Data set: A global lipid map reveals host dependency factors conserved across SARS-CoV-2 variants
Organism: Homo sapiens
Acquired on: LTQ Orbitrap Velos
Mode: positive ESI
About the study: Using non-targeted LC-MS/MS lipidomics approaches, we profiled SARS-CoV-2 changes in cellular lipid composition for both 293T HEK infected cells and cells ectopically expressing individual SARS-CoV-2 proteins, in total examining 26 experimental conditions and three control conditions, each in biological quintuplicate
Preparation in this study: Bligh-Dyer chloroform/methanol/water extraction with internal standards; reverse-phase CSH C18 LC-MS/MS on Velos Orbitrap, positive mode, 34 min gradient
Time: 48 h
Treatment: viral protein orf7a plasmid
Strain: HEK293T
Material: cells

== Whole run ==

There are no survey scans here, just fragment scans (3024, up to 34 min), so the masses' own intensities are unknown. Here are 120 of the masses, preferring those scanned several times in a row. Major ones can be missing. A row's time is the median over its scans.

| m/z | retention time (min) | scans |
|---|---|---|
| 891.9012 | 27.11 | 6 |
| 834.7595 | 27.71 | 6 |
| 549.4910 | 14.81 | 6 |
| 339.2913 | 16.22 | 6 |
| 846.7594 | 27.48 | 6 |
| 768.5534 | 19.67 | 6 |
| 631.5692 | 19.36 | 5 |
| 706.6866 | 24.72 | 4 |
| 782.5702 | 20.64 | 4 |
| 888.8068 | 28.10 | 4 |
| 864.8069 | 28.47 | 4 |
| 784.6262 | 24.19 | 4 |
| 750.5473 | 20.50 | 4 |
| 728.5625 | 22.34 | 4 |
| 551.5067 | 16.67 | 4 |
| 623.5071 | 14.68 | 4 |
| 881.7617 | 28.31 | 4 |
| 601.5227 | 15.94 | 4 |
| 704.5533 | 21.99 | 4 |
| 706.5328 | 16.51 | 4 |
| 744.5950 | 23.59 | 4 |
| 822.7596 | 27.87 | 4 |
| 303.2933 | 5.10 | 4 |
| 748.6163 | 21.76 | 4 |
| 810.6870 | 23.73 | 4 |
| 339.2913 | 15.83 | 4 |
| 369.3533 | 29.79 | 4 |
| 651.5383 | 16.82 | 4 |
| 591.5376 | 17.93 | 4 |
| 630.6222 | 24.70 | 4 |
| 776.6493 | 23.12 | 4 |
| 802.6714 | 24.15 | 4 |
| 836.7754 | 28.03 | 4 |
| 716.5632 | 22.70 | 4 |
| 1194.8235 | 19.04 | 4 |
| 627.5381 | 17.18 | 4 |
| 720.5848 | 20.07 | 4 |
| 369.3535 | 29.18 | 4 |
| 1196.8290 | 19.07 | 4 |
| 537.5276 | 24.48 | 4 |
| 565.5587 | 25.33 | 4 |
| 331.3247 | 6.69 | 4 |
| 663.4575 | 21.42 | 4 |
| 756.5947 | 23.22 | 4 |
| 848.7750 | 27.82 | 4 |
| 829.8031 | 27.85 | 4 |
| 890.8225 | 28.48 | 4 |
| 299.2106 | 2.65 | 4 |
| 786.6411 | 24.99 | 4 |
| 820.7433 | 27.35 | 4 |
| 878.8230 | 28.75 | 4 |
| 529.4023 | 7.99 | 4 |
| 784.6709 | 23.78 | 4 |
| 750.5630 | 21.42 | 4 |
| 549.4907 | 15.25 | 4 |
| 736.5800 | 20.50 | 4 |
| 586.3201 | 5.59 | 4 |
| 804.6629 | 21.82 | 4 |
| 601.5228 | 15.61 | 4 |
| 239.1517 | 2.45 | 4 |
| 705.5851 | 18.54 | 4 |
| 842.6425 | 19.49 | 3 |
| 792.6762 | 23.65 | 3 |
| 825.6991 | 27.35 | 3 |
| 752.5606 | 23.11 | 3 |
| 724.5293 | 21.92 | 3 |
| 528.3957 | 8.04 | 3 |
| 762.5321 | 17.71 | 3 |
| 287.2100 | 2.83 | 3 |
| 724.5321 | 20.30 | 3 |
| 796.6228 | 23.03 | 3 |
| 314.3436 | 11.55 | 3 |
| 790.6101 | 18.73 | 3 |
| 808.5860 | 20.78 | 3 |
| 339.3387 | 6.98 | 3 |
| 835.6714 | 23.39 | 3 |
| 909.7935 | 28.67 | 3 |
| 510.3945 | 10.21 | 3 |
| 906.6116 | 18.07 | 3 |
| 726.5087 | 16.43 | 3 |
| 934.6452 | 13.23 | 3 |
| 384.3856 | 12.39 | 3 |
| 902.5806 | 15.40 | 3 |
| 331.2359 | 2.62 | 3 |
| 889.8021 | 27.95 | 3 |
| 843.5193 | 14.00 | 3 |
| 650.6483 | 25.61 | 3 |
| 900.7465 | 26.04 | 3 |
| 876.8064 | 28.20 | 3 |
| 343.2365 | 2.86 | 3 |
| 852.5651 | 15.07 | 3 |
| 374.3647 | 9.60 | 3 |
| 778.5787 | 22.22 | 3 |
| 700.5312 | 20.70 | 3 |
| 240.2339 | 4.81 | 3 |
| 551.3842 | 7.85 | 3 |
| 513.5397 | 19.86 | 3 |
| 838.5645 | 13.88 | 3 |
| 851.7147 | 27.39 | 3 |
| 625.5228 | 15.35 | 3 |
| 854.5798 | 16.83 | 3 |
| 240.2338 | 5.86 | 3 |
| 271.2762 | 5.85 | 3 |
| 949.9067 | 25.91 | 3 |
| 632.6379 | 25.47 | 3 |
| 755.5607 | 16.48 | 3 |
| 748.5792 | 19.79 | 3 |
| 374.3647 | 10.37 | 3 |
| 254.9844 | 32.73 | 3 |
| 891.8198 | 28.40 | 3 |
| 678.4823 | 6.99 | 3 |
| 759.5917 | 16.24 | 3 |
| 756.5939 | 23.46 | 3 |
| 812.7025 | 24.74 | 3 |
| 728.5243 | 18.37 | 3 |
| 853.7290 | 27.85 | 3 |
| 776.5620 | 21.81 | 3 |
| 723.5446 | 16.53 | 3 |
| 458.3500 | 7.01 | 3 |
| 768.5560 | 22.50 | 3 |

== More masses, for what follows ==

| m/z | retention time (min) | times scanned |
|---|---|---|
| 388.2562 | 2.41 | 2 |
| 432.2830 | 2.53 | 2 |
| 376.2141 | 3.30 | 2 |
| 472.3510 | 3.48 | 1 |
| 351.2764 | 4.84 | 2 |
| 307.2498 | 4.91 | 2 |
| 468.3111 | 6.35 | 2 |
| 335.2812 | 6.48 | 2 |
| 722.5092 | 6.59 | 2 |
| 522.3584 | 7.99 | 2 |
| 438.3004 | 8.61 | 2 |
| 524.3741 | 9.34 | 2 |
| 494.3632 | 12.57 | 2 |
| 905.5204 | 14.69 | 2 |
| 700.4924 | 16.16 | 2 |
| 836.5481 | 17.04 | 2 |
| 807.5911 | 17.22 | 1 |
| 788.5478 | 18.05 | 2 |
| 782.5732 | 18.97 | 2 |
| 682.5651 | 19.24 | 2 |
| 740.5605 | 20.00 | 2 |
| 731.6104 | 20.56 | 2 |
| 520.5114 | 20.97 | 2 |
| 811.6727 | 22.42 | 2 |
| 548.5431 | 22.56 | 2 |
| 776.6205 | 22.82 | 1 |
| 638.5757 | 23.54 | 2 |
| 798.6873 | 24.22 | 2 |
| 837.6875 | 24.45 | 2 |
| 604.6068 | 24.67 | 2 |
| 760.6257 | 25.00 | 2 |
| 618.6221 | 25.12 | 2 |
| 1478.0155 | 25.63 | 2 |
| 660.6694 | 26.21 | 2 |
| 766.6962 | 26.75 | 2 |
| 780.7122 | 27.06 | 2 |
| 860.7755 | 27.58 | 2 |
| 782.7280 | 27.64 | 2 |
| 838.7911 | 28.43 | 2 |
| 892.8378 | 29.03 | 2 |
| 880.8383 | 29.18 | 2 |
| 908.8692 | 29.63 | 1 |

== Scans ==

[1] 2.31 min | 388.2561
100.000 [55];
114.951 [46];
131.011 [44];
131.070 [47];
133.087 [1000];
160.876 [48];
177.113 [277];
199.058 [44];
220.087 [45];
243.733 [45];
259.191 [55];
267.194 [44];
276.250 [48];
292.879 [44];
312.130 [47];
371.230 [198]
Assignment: [M+NH4]+ of C16H34O9, probably Octaethylene glycol, OCCOCCOCCOCCOCCOCCOCCOCCO. This scan alone may not settle the call.
Assigned peaks:
  133.087 = C6H13O3+ from *CCOCCOCCO
  177.113 = C8H17O4+ from *CCOCCOCCOCCO
  371.230 = C16H35O9+
Structure candidates for C16H34O9 [M+NH4]+, most likely first:
  Octaethylene glycol, OCCOCCOCCOCCOCCOCCOCCOCCO 0.73
  none of these 0.27

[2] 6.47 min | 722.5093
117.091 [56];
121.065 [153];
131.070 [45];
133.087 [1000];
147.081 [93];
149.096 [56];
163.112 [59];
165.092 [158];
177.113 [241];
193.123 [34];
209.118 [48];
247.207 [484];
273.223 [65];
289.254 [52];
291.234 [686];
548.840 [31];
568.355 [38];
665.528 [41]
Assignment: Tentatively CCCCCCCCCc1ccc(OCCOCCOCCOCCOCCOCCOCCOCCOCCOCCOCCO)cc1 or a related isomer (C37H68O12, [M+NH4]+). Class: Phenol ethers.
Assigned peaks:
  117.091 = C6H13O2+
  121.065 = C8H9O+
  131.070 = C6H11O3+
  133.087 = C6H13O3+
  147.081 = C10H11O+
  149.096 = C10H13O+
  163.112 = C11H15O+
  165.092 = C10H13O2+
  177.113 = C8H17O4+
  209.118 = C12H17O3+
  247.207 = C17H27O+
  273.223 = C19H29O+
  289.254 = C20H33O+
  291.234 = C19H31O2+
Structure candidates for C37H68O12 [M+NH4]+, most likely first:
  CCCCCCCCCc1ccc(OCCOCCOCCOCCOCCOCCOCCOCCOCCOCCOCCO)cc1 0.39
  CCCCCCC(C)(C)c1ccc(OCCOCCOCCOCCOCCOCCOCCOCCOCCOCCOCCO)cc1 0.05
  CCC(C)CCC(CC)c1ccc(OCCOCCOCCOCCOCCOCCOCCOCCOCCOCCOCCO)cc1 0.05
  CCCCCC(C)(CC)c1ccc(OCCOCCOCCOCCOCCOCCOCCOCCOCCOCCOCCO)cc1 0.04
  none of these 0.47

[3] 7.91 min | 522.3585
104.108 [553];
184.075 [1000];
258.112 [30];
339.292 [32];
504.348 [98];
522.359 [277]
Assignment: Lipid: LPC 18:1 (C26H52NO7P, [M+H]+).
Assigned peaks:
  104.108 = C5H14NO+
  184.075 = C5H15NO4P+
  504.348 = C26H51NO6P+
  522.359 = C26H53NO7P+ (precursor)

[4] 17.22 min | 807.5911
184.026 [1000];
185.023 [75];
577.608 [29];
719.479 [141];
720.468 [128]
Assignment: A weak lead: PC 34:2;O2, C42H80NO10P, [M+NH4]+. This scan alone may not settle the call.
Assigned peaks:
  719.479 = C37H70NO10P+•

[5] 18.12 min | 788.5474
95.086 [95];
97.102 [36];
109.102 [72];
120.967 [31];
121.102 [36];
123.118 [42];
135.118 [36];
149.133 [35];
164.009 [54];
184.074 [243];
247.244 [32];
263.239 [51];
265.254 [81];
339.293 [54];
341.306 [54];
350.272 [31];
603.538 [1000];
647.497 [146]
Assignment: PS 36:2, C42H78NO10P, [M+H]+; phosphatidylserine by its class-specific fragments.
Assigned peaks:
  95.086 = C7H11+
  109.102 = C8H13+
  123.118 = C9H15+
  263.239 = C18H31O+
  265.254 = C18H33O+
  339.293 = C21H39O3+
  341.306 = C21H41O3+
  603.538 = C39H71O4+

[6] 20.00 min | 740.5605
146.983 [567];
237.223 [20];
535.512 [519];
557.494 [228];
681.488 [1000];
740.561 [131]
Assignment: A weak lead: PC O-32:1, C40H80NO7P, [M+Na]+.
Assigned peaks:
  146.983 = C2H5NaO4P+
  535.512 = C35H67O3+
  557.494 = C35H66NaO3+
  681.488 = C37H71NaO7P+
  740.561 = C40H80NNaO7P+ (precursor)

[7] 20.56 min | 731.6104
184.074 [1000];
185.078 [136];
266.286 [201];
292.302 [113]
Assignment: sphingomyelin; SM 36:1;O2; C41H83N2O6P; [M+H]+.
Assigned peaks:
  184.074 = C5H15NO4P+
  266.286 = C18H36N+
  292.302 = C20H38N+

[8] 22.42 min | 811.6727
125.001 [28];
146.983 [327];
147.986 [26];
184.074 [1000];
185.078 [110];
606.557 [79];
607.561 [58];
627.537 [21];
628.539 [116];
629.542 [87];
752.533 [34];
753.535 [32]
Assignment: Lipid SM 42:3;O2 (C47H91N2O6P, [M+H]+); chains and positions are not fixed.
Assigned peaks:
  184.074 = C5H15NO4P+
  629.542 = C36H74N2O4P+

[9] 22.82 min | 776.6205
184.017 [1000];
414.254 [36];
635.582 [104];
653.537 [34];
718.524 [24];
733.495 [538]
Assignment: Likely the lipid PC 35:0 (C43H86NO8P, [M+H]+).
Assigned peaks:
  184.017 = C7H7NO3P+

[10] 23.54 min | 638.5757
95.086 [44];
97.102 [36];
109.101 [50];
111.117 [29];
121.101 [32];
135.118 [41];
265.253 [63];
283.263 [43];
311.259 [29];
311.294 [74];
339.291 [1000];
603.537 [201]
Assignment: diacylglycerol; DG 18:1_18:1; C39H72O5; [M+NH4]+. Chain lengths come from the fragments; sn-positions and double-bond positions are open.
Assigned peaks:
  95.086 = C7H11+
  109.101 = C8H13+
  135.118 = C10H15+
  265.253 = C18H33O+
  339.291 = C21H39O3+
  603.537 = C39H71O4+

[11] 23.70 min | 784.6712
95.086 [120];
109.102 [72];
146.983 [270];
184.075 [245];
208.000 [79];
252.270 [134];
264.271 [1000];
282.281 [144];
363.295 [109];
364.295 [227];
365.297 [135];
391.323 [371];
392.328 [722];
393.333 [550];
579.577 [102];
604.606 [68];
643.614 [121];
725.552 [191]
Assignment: HexCer 18:1;O2/22:0, C46H89NO8, [M+H]+; hexosylceramide by its class-specific fragments.
Assigned peaks:
  95.086 = C7H11+
  109.102 = C8H13+
  252.270 = C17H34N+
  264.271 = C18H34N+
  282.281 = C18H36NO+
  363.295 = C26H37N+•
  391.323 = C25H43O3+
  604.606 = C40H78NO2+

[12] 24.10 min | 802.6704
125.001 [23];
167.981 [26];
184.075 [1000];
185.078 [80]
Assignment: Level 3: PC O-38:1 | C46H92NO7P | [M+H]+.
Assigned peaks:
  184.075 = C5H15NO4P+

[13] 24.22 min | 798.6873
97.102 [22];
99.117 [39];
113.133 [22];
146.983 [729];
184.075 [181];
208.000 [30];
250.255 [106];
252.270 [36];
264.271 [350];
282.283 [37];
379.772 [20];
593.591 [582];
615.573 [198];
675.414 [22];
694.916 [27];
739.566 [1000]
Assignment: HexCer 41:1;O2, C47H91NO8, [M+H]+; hexosylceramide by its class-specific fragments.
Assigned peaks:
  250.255 = C17H32N+
  264.271 = C18H34N+
  593.591 = C39H77O3+

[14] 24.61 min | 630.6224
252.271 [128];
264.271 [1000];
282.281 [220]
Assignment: [M+H-H2O]+ of Cer 18:1;O2/24:1, C42H81NO3 (rule-based lipid annotation).
Assigned peaks:
  252.271 = C17H34N+
  264.271 = C18H34N+
  282.281 = C18H36NO+

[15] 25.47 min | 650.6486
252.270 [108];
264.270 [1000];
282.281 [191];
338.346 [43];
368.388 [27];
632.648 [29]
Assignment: [M+H]+ of Cer 18:1;O2/24:0, C42H83NO3 (rule-based lipid annotation).
Assigned peaks:
  252.270 = C17H34N+
  264.270 = C18H34N+
  282.281 = C18H36NO+

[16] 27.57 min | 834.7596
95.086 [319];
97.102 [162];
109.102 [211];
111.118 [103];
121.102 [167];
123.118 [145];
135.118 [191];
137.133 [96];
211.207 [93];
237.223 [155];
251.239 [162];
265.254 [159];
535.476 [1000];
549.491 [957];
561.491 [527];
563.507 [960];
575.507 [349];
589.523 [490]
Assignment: Level 3: TG 49:2 | C52H96O6 | [M+NH4]+.
Assigned peaks:
  95.086 = C7H11+
  97.102 = C7H13+
  109.102 = C8H13+
  111.118 = C8H15+
  121.102 = C9H13+
  123.118 = C9H15+
  135.118 = C10H15+
  137.133 = C10H17+
  211.207 = C14H27O+
  237.223 = C16H29O+
  251.239 = C17H31O+
  265.254 = C18H33O+
  535.476 = C34H63O4+
  549.491 = C35H65O4+
  561.491 = C36H65O4+
  563.507 = C36H67O4+
  575.507 = C37H67O4+
  589.523 = C38H69O4+

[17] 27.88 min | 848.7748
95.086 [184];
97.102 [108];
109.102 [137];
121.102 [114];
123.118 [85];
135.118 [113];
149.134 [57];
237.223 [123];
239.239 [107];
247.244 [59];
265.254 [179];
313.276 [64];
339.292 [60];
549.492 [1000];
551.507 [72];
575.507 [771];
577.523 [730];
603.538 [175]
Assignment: Lipid: TG 50:2 (C53H98O6, [M+NH4]+).
Assigned peaks:
  95.086 = C7H11+
  97.102 = C7H13+
  109.102 = C8H13+
  121.102 = C9H13+
  123.118 = C9H15+
  135.118 = C10H15+
  149.134 = C11H17+
  237.223 = C16H29O+
  239.239 = C16H31O+
  247.244 = C18H31+
  265.254 = C18H33O+
  313.276 = C19H37O3+
  339.292 = C21H39O3+
  549.492 = C35H65O4+
  551.507 = C35H67O4+
  575.507 = C37H67O4+
  577.523 = C37H69O4+
  603.538 = C39H71O4+

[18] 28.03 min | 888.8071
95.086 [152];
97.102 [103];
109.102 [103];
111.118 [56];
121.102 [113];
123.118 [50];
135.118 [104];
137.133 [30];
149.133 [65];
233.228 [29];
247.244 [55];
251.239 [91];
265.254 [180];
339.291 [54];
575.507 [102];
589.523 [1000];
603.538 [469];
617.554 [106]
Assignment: Level 3: TG 53:3 | C56H102O6 | [M+NH4]+.
Assigned peaks:
  95.086 = C7H11+
  97.102 = C7H13+
  109.102 = C8H13+
  111.118 = C8H15+
  121.102 = C9H13+
  123.118 = C9H15+
  135.118 = C10H15+
  149.133 = C11H17+
  247.244 = C18H31+
  251.239 = C17H31O+
  265.254 = C18H33O+
  339.291 = C21H39O3+
  575.507 = C37H67O4+
  589.523 = C38H69O4+
  603.538 = C39H71O4+
  617.554 = C40H73O4+

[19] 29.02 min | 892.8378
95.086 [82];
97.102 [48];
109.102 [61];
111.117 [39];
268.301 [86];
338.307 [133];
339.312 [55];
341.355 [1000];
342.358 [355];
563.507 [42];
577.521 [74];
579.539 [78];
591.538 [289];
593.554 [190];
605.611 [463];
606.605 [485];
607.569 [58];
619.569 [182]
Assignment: [M+NH4]+ of TG 53:1, C56H106O6 (rule-based lipid annotation).
Assigned peaks:
  95.086 = C7H11+
  97.102 = C7H13+
  109.102 = C8H13+
  268.301 = C18H38N+
  338.307 = C21H40NO2+
  563.507 = C36H67O4+
  577.521 = C37H69O4+
  579.539 = C37H71O4+
  591.538 = C38H71O4+
  593.554 = C38H73O4+
  607.569 = C39H75O4+
  619.569 = C40H75O4+

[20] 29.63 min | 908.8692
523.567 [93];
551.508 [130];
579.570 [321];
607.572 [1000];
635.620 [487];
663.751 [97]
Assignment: Level 3: TG 54:0 | C57H110O6 | [M+NH4]+.
Assigned peaks:
  551.508 = C35H67O4+

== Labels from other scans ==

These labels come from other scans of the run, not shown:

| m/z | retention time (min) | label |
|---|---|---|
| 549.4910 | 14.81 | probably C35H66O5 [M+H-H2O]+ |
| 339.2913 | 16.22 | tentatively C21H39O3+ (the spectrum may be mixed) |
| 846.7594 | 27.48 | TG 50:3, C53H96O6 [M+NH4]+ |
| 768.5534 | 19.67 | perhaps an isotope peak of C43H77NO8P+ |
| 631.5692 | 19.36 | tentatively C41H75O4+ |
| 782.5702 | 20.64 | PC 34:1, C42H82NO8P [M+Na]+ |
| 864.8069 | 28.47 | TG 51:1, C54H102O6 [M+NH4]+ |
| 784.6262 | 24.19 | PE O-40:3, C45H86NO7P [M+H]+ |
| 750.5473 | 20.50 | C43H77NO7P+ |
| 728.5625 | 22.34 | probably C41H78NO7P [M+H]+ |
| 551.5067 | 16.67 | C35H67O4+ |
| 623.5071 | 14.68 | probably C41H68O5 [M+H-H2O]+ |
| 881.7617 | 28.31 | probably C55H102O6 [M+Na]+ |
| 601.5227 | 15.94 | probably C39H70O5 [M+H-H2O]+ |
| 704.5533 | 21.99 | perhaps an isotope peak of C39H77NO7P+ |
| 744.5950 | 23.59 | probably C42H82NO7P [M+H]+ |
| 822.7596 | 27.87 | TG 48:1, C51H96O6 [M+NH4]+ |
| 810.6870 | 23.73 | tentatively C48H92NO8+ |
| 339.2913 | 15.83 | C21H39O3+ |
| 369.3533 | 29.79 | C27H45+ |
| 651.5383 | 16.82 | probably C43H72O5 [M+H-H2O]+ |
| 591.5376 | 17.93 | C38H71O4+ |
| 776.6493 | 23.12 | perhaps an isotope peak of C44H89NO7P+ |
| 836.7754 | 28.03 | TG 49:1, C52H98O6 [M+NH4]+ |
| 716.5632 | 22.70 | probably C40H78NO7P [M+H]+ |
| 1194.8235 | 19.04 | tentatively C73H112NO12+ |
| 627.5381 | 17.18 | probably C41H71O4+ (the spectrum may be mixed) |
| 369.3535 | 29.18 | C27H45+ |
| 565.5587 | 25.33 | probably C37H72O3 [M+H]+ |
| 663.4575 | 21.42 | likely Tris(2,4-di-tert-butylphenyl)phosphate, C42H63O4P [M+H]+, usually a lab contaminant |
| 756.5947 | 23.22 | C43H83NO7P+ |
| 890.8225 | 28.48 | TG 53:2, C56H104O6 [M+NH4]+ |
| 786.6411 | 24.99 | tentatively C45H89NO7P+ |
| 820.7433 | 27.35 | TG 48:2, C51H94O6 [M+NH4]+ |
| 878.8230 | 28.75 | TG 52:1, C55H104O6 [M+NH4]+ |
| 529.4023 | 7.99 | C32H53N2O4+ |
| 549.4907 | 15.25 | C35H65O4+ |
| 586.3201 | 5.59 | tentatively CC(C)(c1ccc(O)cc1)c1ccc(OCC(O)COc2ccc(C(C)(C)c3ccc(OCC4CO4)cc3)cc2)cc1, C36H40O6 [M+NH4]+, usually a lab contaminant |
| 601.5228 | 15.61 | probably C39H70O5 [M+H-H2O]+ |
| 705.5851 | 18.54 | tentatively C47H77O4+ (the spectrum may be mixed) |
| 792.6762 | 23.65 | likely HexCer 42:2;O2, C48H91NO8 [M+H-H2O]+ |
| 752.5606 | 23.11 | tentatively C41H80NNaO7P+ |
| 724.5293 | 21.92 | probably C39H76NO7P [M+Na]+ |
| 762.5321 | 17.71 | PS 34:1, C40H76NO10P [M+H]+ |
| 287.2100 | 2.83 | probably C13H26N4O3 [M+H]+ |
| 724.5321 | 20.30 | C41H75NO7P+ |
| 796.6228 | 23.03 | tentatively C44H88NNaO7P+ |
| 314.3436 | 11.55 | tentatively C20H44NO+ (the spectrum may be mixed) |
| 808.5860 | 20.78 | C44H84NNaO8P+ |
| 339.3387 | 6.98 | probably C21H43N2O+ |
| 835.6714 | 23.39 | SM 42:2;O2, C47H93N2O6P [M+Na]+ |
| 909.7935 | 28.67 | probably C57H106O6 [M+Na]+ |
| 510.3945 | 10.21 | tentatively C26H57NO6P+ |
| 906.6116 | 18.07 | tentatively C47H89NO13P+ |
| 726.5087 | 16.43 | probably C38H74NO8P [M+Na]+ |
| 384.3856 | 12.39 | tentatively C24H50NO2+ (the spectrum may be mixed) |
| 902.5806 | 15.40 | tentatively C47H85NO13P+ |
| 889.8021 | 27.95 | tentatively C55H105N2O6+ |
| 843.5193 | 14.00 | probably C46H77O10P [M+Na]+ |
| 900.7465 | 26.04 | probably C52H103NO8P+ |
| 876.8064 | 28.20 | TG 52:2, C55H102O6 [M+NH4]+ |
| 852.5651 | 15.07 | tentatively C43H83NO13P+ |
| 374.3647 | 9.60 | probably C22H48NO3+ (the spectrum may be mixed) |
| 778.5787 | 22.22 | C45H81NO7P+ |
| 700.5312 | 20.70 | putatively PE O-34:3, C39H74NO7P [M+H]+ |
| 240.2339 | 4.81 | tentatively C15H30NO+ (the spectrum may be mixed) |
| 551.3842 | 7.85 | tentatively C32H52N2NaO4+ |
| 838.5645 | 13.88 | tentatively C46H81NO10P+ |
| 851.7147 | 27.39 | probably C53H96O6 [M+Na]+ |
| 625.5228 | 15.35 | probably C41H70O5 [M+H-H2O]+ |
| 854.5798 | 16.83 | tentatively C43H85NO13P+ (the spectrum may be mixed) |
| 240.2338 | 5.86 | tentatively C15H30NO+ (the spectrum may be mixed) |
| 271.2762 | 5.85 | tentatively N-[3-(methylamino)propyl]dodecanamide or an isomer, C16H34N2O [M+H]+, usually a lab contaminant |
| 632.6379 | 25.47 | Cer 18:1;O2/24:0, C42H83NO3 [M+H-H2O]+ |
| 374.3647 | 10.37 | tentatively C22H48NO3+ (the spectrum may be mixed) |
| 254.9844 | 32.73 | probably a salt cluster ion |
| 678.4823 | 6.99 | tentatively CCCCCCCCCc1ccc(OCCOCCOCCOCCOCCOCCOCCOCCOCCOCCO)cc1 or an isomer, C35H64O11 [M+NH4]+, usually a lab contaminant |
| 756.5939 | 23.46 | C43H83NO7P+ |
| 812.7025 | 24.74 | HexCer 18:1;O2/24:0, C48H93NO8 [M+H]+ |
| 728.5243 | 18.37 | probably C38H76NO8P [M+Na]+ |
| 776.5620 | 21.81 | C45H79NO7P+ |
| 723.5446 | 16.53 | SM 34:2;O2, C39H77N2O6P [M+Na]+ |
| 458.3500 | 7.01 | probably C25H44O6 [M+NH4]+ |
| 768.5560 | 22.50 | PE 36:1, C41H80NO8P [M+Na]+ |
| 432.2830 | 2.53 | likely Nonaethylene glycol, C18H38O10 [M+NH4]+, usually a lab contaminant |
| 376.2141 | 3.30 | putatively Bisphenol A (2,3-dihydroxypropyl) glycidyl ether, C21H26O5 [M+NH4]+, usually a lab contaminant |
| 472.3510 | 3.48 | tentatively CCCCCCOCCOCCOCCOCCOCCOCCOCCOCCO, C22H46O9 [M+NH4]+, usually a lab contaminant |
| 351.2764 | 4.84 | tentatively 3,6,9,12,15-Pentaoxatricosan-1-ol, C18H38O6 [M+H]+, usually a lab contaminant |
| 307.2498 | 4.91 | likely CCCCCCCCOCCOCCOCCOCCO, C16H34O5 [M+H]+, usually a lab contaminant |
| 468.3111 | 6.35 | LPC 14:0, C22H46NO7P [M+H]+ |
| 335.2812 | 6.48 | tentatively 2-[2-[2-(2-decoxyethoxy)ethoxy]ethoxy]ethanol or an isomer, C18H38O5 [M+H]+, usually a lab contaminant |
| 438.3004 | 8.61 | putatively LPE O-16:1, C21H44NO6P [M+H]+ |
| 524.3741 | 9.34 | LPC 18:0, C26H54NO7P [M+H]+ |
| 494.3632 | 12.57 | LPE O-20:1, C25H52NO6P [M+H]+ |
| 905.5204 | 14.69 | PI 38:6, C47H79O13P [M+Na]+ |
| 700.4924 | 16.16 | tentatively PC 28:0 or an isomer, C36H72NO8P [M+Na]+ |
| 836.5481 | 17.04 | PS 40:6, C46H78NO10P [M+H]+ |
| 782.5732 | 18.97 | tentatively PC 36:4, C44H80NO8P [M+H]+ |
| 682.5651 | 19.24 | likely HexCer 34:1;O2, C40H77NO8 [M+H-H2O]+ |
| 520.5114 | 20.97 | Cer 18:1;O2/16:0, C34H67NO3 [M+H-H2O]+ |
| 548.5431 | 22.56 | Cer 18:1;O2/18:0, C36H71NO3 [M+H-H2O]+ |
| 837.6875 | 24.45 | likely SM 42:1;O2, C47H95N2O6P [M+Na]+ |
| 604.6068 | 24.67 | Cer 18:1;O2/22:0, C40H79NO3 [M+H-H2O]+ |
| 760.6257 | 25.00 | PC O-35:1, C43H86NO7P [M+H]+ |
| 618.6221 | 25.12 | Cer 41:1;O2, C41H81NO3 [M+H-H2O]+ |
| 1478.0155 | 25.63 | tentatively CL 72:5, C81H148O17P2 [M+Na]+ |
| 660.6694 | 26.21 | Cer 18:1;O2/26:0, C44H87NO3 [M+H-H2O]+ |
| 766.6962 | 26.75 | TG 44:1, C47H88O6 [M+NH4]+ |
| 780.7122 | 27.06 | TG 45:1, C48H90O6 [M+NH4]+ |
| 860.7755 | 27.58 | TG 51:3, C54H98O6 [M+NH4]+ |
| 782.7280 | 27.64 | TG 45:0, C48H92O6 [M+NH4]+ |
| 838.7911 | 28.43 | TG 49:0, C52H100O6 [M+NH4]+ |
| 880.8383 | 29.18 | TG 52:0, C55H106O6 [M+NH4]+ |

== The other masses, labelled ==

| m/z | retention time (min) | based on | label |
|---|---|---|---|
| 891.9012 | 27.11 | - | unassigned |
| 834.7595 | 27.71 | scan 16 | TG 49:2, C52H96O6 [M+NH4]+ |
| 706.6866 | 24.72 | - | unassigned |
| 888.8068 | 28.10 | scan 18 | TG 53:3, C56H102O6 [M+NH4]+ |
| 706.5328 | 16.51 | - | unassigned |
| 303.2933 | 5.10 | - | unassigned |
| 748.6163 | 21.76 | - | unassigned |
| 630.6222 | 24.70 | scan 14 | Cer 18:1;O2/24:1, C42H81NO3 [M+H-H2O]+ |
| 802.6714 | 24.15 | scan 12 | PC O-38:1, C46H92NO7P [M+H]+ |
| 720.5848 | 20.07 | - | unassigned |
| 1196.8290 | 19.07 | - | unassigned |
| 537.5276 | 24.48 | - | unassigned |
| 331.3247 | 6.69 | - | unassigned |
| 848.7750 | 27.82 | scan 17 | TG 50:2, C53H98O6 [M+NH4]+ |
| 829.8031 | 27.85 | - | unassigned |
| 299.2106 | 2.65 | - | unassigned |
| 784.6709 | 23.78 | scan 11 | HexCer 18:1;O2/22:0, C46H89NO8 [M+H]+ |
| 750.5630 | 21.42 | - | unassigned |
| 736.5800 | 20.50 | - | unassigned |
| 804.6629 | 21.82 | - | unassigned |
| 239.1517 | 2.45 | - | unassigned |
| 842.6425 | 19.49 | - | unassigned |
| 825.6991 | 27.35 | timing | probably [M+Na]+ of the molecule that gives 820.7433 (TG 48:2) |
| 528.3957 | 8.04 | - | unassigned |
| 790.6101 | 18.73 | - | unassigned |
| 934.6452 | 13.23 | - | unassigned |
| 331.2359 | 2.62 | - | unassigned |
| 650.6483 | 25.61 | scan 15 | Cer 18:1;O2/24:0, C42H83NO3 [M+H]+ |
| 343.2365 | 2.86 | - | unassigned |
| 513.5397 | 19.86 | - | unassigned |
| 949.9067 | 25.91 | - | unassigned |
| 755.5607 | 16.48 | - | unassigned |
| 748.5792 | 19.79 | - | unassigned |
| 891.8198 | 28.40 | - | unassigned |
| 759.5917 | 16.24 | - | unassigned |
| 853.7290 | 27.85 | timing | probably [M+Na]+ of the molecule that gives 848.7750 (TG 50:2) |
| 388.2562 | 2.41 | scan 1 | likely Octaethylene glycol, C16H34O9 [M+NH4]+, usually a lab contaminant |
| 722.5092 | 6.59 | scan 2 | tentatively CCCCCCCCCc1ccc(OCCOCCOCCOCCOCCOCCOCCOCCOCCOCCOCCO)cc1 or an isomer, C37H68O12 [M+NH4]+, usually a lab contaminant |
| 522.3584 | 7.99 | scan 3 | LPC 18:1, C26H52NO7P [M+H]+ |
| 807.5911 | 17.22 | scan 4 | tentatively PC 34:2;O2, C42H80NO10P [M+NH4]+ |
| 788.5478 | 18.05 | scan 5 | PS 36:2, C42H78NO10P [M+H]+ |
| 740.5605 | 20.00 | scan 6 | tentatively PC O-32:1, C40H80NO7P [M+Na]+ |
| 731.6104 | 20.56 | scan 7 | SM 36:1;O2, C41H83N2O6P [M+H]+ |
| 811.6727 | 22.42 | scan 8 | SM 42:3;O2, C47H91N2O6P [M+H]+ |
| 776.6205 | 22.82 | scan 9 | likely PC 35:0, C43H86NO8P [M+H]+ |
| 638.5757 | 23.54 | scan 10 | DG 18:1_18:1, C39H72O5 [M+NH4]+ |
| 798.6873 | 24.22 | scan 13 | HexCer 41:1;O2, C47H91NO8 [M+H]+ |
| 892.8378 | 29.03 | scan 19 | TG 53:1, C56H106O6 [M+NH4]+ |
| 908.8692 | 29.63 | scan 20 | TG 54:0, C57H110O6 [M+NH4]+ |

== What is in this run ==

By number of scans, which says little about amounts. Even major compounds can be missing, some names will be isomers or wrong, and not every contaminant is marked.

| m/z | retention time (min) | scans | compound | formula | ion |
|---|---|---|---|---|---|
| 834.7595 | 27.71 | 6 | TG 49:2 | C52H96O6 | [M+NH4]+ |
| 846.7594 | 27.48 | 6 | TG 50:3 | C53H96O6 | [M+NH4]+ |
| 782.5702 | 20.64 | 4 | PC 34:1 | C42H82NO8P | [M+Na]+ |
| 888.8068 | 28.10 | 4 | TG 53:3 | C56H102O6 | [M+NH4]+ |
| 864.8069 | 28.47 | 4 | TG 51:1 | C54H102O6 | [M+NH4]+ |
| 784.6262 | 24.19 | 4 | PE O-40:3 | C45H86NO7P | [M+H]+ |
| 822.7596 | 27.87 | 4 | TG 48:1 | C51H96O6 | [M+NH4]+ |
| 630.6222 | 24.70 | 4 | Cer 18:1;O2/24:1 | C42H81NO3 | [M+H-H2O]+ |
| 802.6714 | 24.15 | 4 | PC O-38:1 | C46H92NO7P | [M+H]+ |
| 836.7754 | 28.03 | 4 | TG 49:1 | C52H98O6 | [M+NH4]+ |
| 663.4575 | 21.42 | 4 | likely Tris(2,4-di-tert-butylphenyl)phosphate, usually a lab contaminant | C42H63O4P | [M+H]+ |
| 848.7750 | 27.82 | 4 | TG 50:2 | C53H98O6 | [M+NH4]+ |
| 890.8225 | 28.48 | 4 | TG 53:2 | C56H104O6 | [M+NH4]+ |
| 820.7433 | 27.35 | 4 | TG 48:2 | C51H94O6 | [M+NH4]+ |
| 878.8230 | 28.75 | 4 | TG 52:1 | C55H104O6 | [M+NH4]+ |
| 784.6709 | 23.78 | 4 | HexCer 18:1;O2/22:0 | C46H89NO8 | [M+H]+ |
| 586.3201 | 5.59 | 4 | tentatively CC(C)(c1ccc(O)cc1)c1ccc(OCC(O)COc2ccc(C(C)(C)c3ccc(OCC4CO4)cc3)cc2)cc1, usually a lab contaminant | C36H40O6 | [M+NH4]+ |
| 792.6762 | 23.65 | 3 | likely HexCer 42:2;O2 | C48H91NO8 | [M+H-H2O]+ |
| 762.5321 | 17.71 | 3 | PS 34:1 | C40H76NO10P | [M+H]+ |
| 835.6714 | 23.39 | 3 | SM 42:2;O2 | C47H93N2O6P | [M+Na]+ |
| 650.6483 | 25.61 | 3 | Cer 18:1;O2/24:0 | C42H83NO3 | [M+H]+ |
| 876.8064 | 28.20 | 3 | TG 52:2 | C55H102O6 | [M+NH4]+ |
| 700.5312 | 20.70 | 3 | putatively PE O-34:3 | C39H74NO7P | [M+H]+ |
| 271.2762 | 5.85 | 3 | tentatively N-[3-(methylamino)propyl]dodecanamide or an isomer, usually a lab contaminant | C16H34N2O | [M+H]+ |
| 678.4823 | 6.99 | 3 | tentatively CCCCCCCCCc1ccc(OCCOCCOCCOCCOCCOCCOCCOCCOCCOCCO)cc1 or an isomer, usually a lab contaminant | C35H64O11 | [M+NH4]+ |
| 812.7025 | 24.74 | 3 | HexCer 18:1;O2/24:0 | C48H93NO8 | [M+H]+ |
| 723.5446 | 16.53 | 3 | SM 34:2;O2 | C39H77N2O6P | [M+Na]+ |
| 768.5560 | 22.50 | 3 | PE 36:1 | C41H80NO8P | [M+Na]+ |
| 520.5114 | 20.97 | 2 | Cer 18:1;O2/16:0 | C34H67NO3 | [M+H-H2O]+ |
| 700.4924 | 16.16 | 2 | tentatively PC 28:0 or an isomer | C36H72NO8P | [M+Na]+ |
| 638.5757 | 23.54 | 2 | DG 18:1_18:1 | C39H72O5 | [M+NH4]+ |
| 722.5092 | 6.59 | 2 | tentatively CCCCCCCCCc1ccc(OCCOCCOCCOCCOCCOCCOCCOCCOCCOCCOCCO)cc1 or an isomer, usually a lab contaminant | C37H68O12 | [M+NH4]+ |
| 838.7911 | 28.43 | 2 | TG 49:0 | C52H100O6 | [M+NH4]+ |
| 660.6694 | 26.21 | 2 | Cer 18:1;O2/26:0 | C44H87NO3 | [M+H-H2O]+ |
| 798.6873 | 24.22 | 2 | HexCer 41:1;O2 | C47H91NO8 | [M+H]+ |
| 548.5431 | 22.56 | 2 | Cer 18:1;O2/18:0 | C36H71NO3 | [M+H-H2O]+ |
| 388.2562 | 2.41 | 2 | likely Octaethylene glycol, usually a lab contaminant | C16H34O9 | [M+NH4]+ |
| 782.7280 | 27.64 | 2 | TG 45:0 | C48H92O6 | [M+NH4]+ |
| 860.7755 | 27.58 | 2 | TG 51:3 | C54H98O6 | [M+NH4]+ |
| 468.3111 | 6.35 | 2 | LPC 14:0 | C22H46NO7P | [M+H]+ |
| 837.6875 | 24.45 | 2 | likely SM 42:1;O2 | C47H95N2O6P | [M+Na]+ |
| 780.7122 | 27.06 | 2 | TG 45:1 | C48H90O6 | [M+NH4]+ |
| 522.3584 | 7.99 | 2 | LPC 18:1 | C26H52NO7P | [M+H]+ |
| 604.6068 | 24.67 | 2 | Cer 18:1;O2/22:0 | C40H79NO3 | [M+H-H2O]+ |
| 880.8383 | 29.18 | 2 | TG 52:0 | C55H106O6 | [M+NH4]+ |
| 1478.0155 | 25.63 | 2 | tentatively CL 72:5 | C81H148O17P2 | [M+Na]+ |
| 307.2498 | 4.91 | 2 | likely CCCCCCCCOCCOCCOCCOCCO, usually a lab contaminant | C16H34O5 | [M+H]+ |
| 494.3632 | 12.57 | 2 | LPE O-20:1 | C25H52NO6P | [M+H]+ |
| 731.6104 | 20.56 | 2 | SM 36:1;O2 | C41H83N2O6P | [M+H]+ |
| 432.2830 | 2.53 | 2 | likely Nonaethylene glycol, usually a lab contaminant | C18H38O10 | [M+NH4]+ |
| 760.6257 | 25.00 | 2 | PC O-35:1 | C43H86NO7P | [M+H]+ |
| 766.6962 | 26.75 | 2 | TG 44:1 | C47H88O6 | [M+NH4]+ |
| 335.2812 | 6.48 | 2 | tentatively 2-[2-[2-(2-decoxyethoxy)ethoxy]ethoxy]ethanol or an isomer, usually a lab contaminant | C18H38O5 | [M+H]+ |
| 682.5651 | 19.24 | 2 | likely HexCer 34:1;O2 | C40H77NO8 | [M+H-H2O]+ |
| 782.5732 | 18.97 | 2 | tentatively PC 36:4 | C44H80NO8P | [M+H]+ |
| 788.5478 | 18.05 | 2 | PS 36:2 | C42H78NO10P | [M+H]+ |
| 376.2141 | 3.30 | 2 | putatively Bisphenol A (2,3-dihydroxypropyl) glycidyl ether, usually a lab contaminant | C21H26O5 | [M+NH4]+ |
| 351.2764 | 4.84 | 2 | tentatively 3,6,9,12,15-Pentaoxatricosan-1-ol, usually a lab contaminant | C18H38O6 | [M+H]+ |
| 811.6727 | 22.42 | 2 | SM 42:3;O2 | C47H91N2O6P | [M+H]+ |
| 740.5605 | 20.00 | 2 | tentatively PC O-32:1 | C40H80NO7P | [M+Na]+ |
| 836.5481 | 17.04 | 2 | PS 40:6 | C46H78NO10P | [M+H]+ |
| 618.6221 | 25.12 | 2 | Cer 41:1;O2 | C41H81NO3 | [M+H-H2O]+ |
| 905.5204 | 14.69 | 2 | PI 38:6 | C47H79O13P | [M+Na]+ |
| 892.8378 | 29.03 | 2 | TG 53:1 | C56H106O6 | [M+NH4]+ |
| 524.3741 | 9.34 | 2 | LPC 18:0 | C26H54NO7P | [M+H]+ |
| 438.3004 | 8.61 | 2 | putatively LPE O-16:1 | C21H44NO6P | [M+H]+ |
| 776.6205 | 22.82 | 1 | likely PC 35:0 | C43H86NO8P | [M+H]+ |
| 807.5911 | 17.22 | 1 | tentatively PC 34:2;O2 | C42H80NO10P | [M+NH4]+ |
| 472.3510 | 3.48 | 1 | tentatively CCCCCCOCCOCCOCCOCCOCCOCCOCCOCCO, usually a lab contaminant | C22H46O9 | [M+NH4]+ |
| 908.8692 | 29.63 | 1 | TG 54:0 | C57H110O6 | [M+NH4]+ |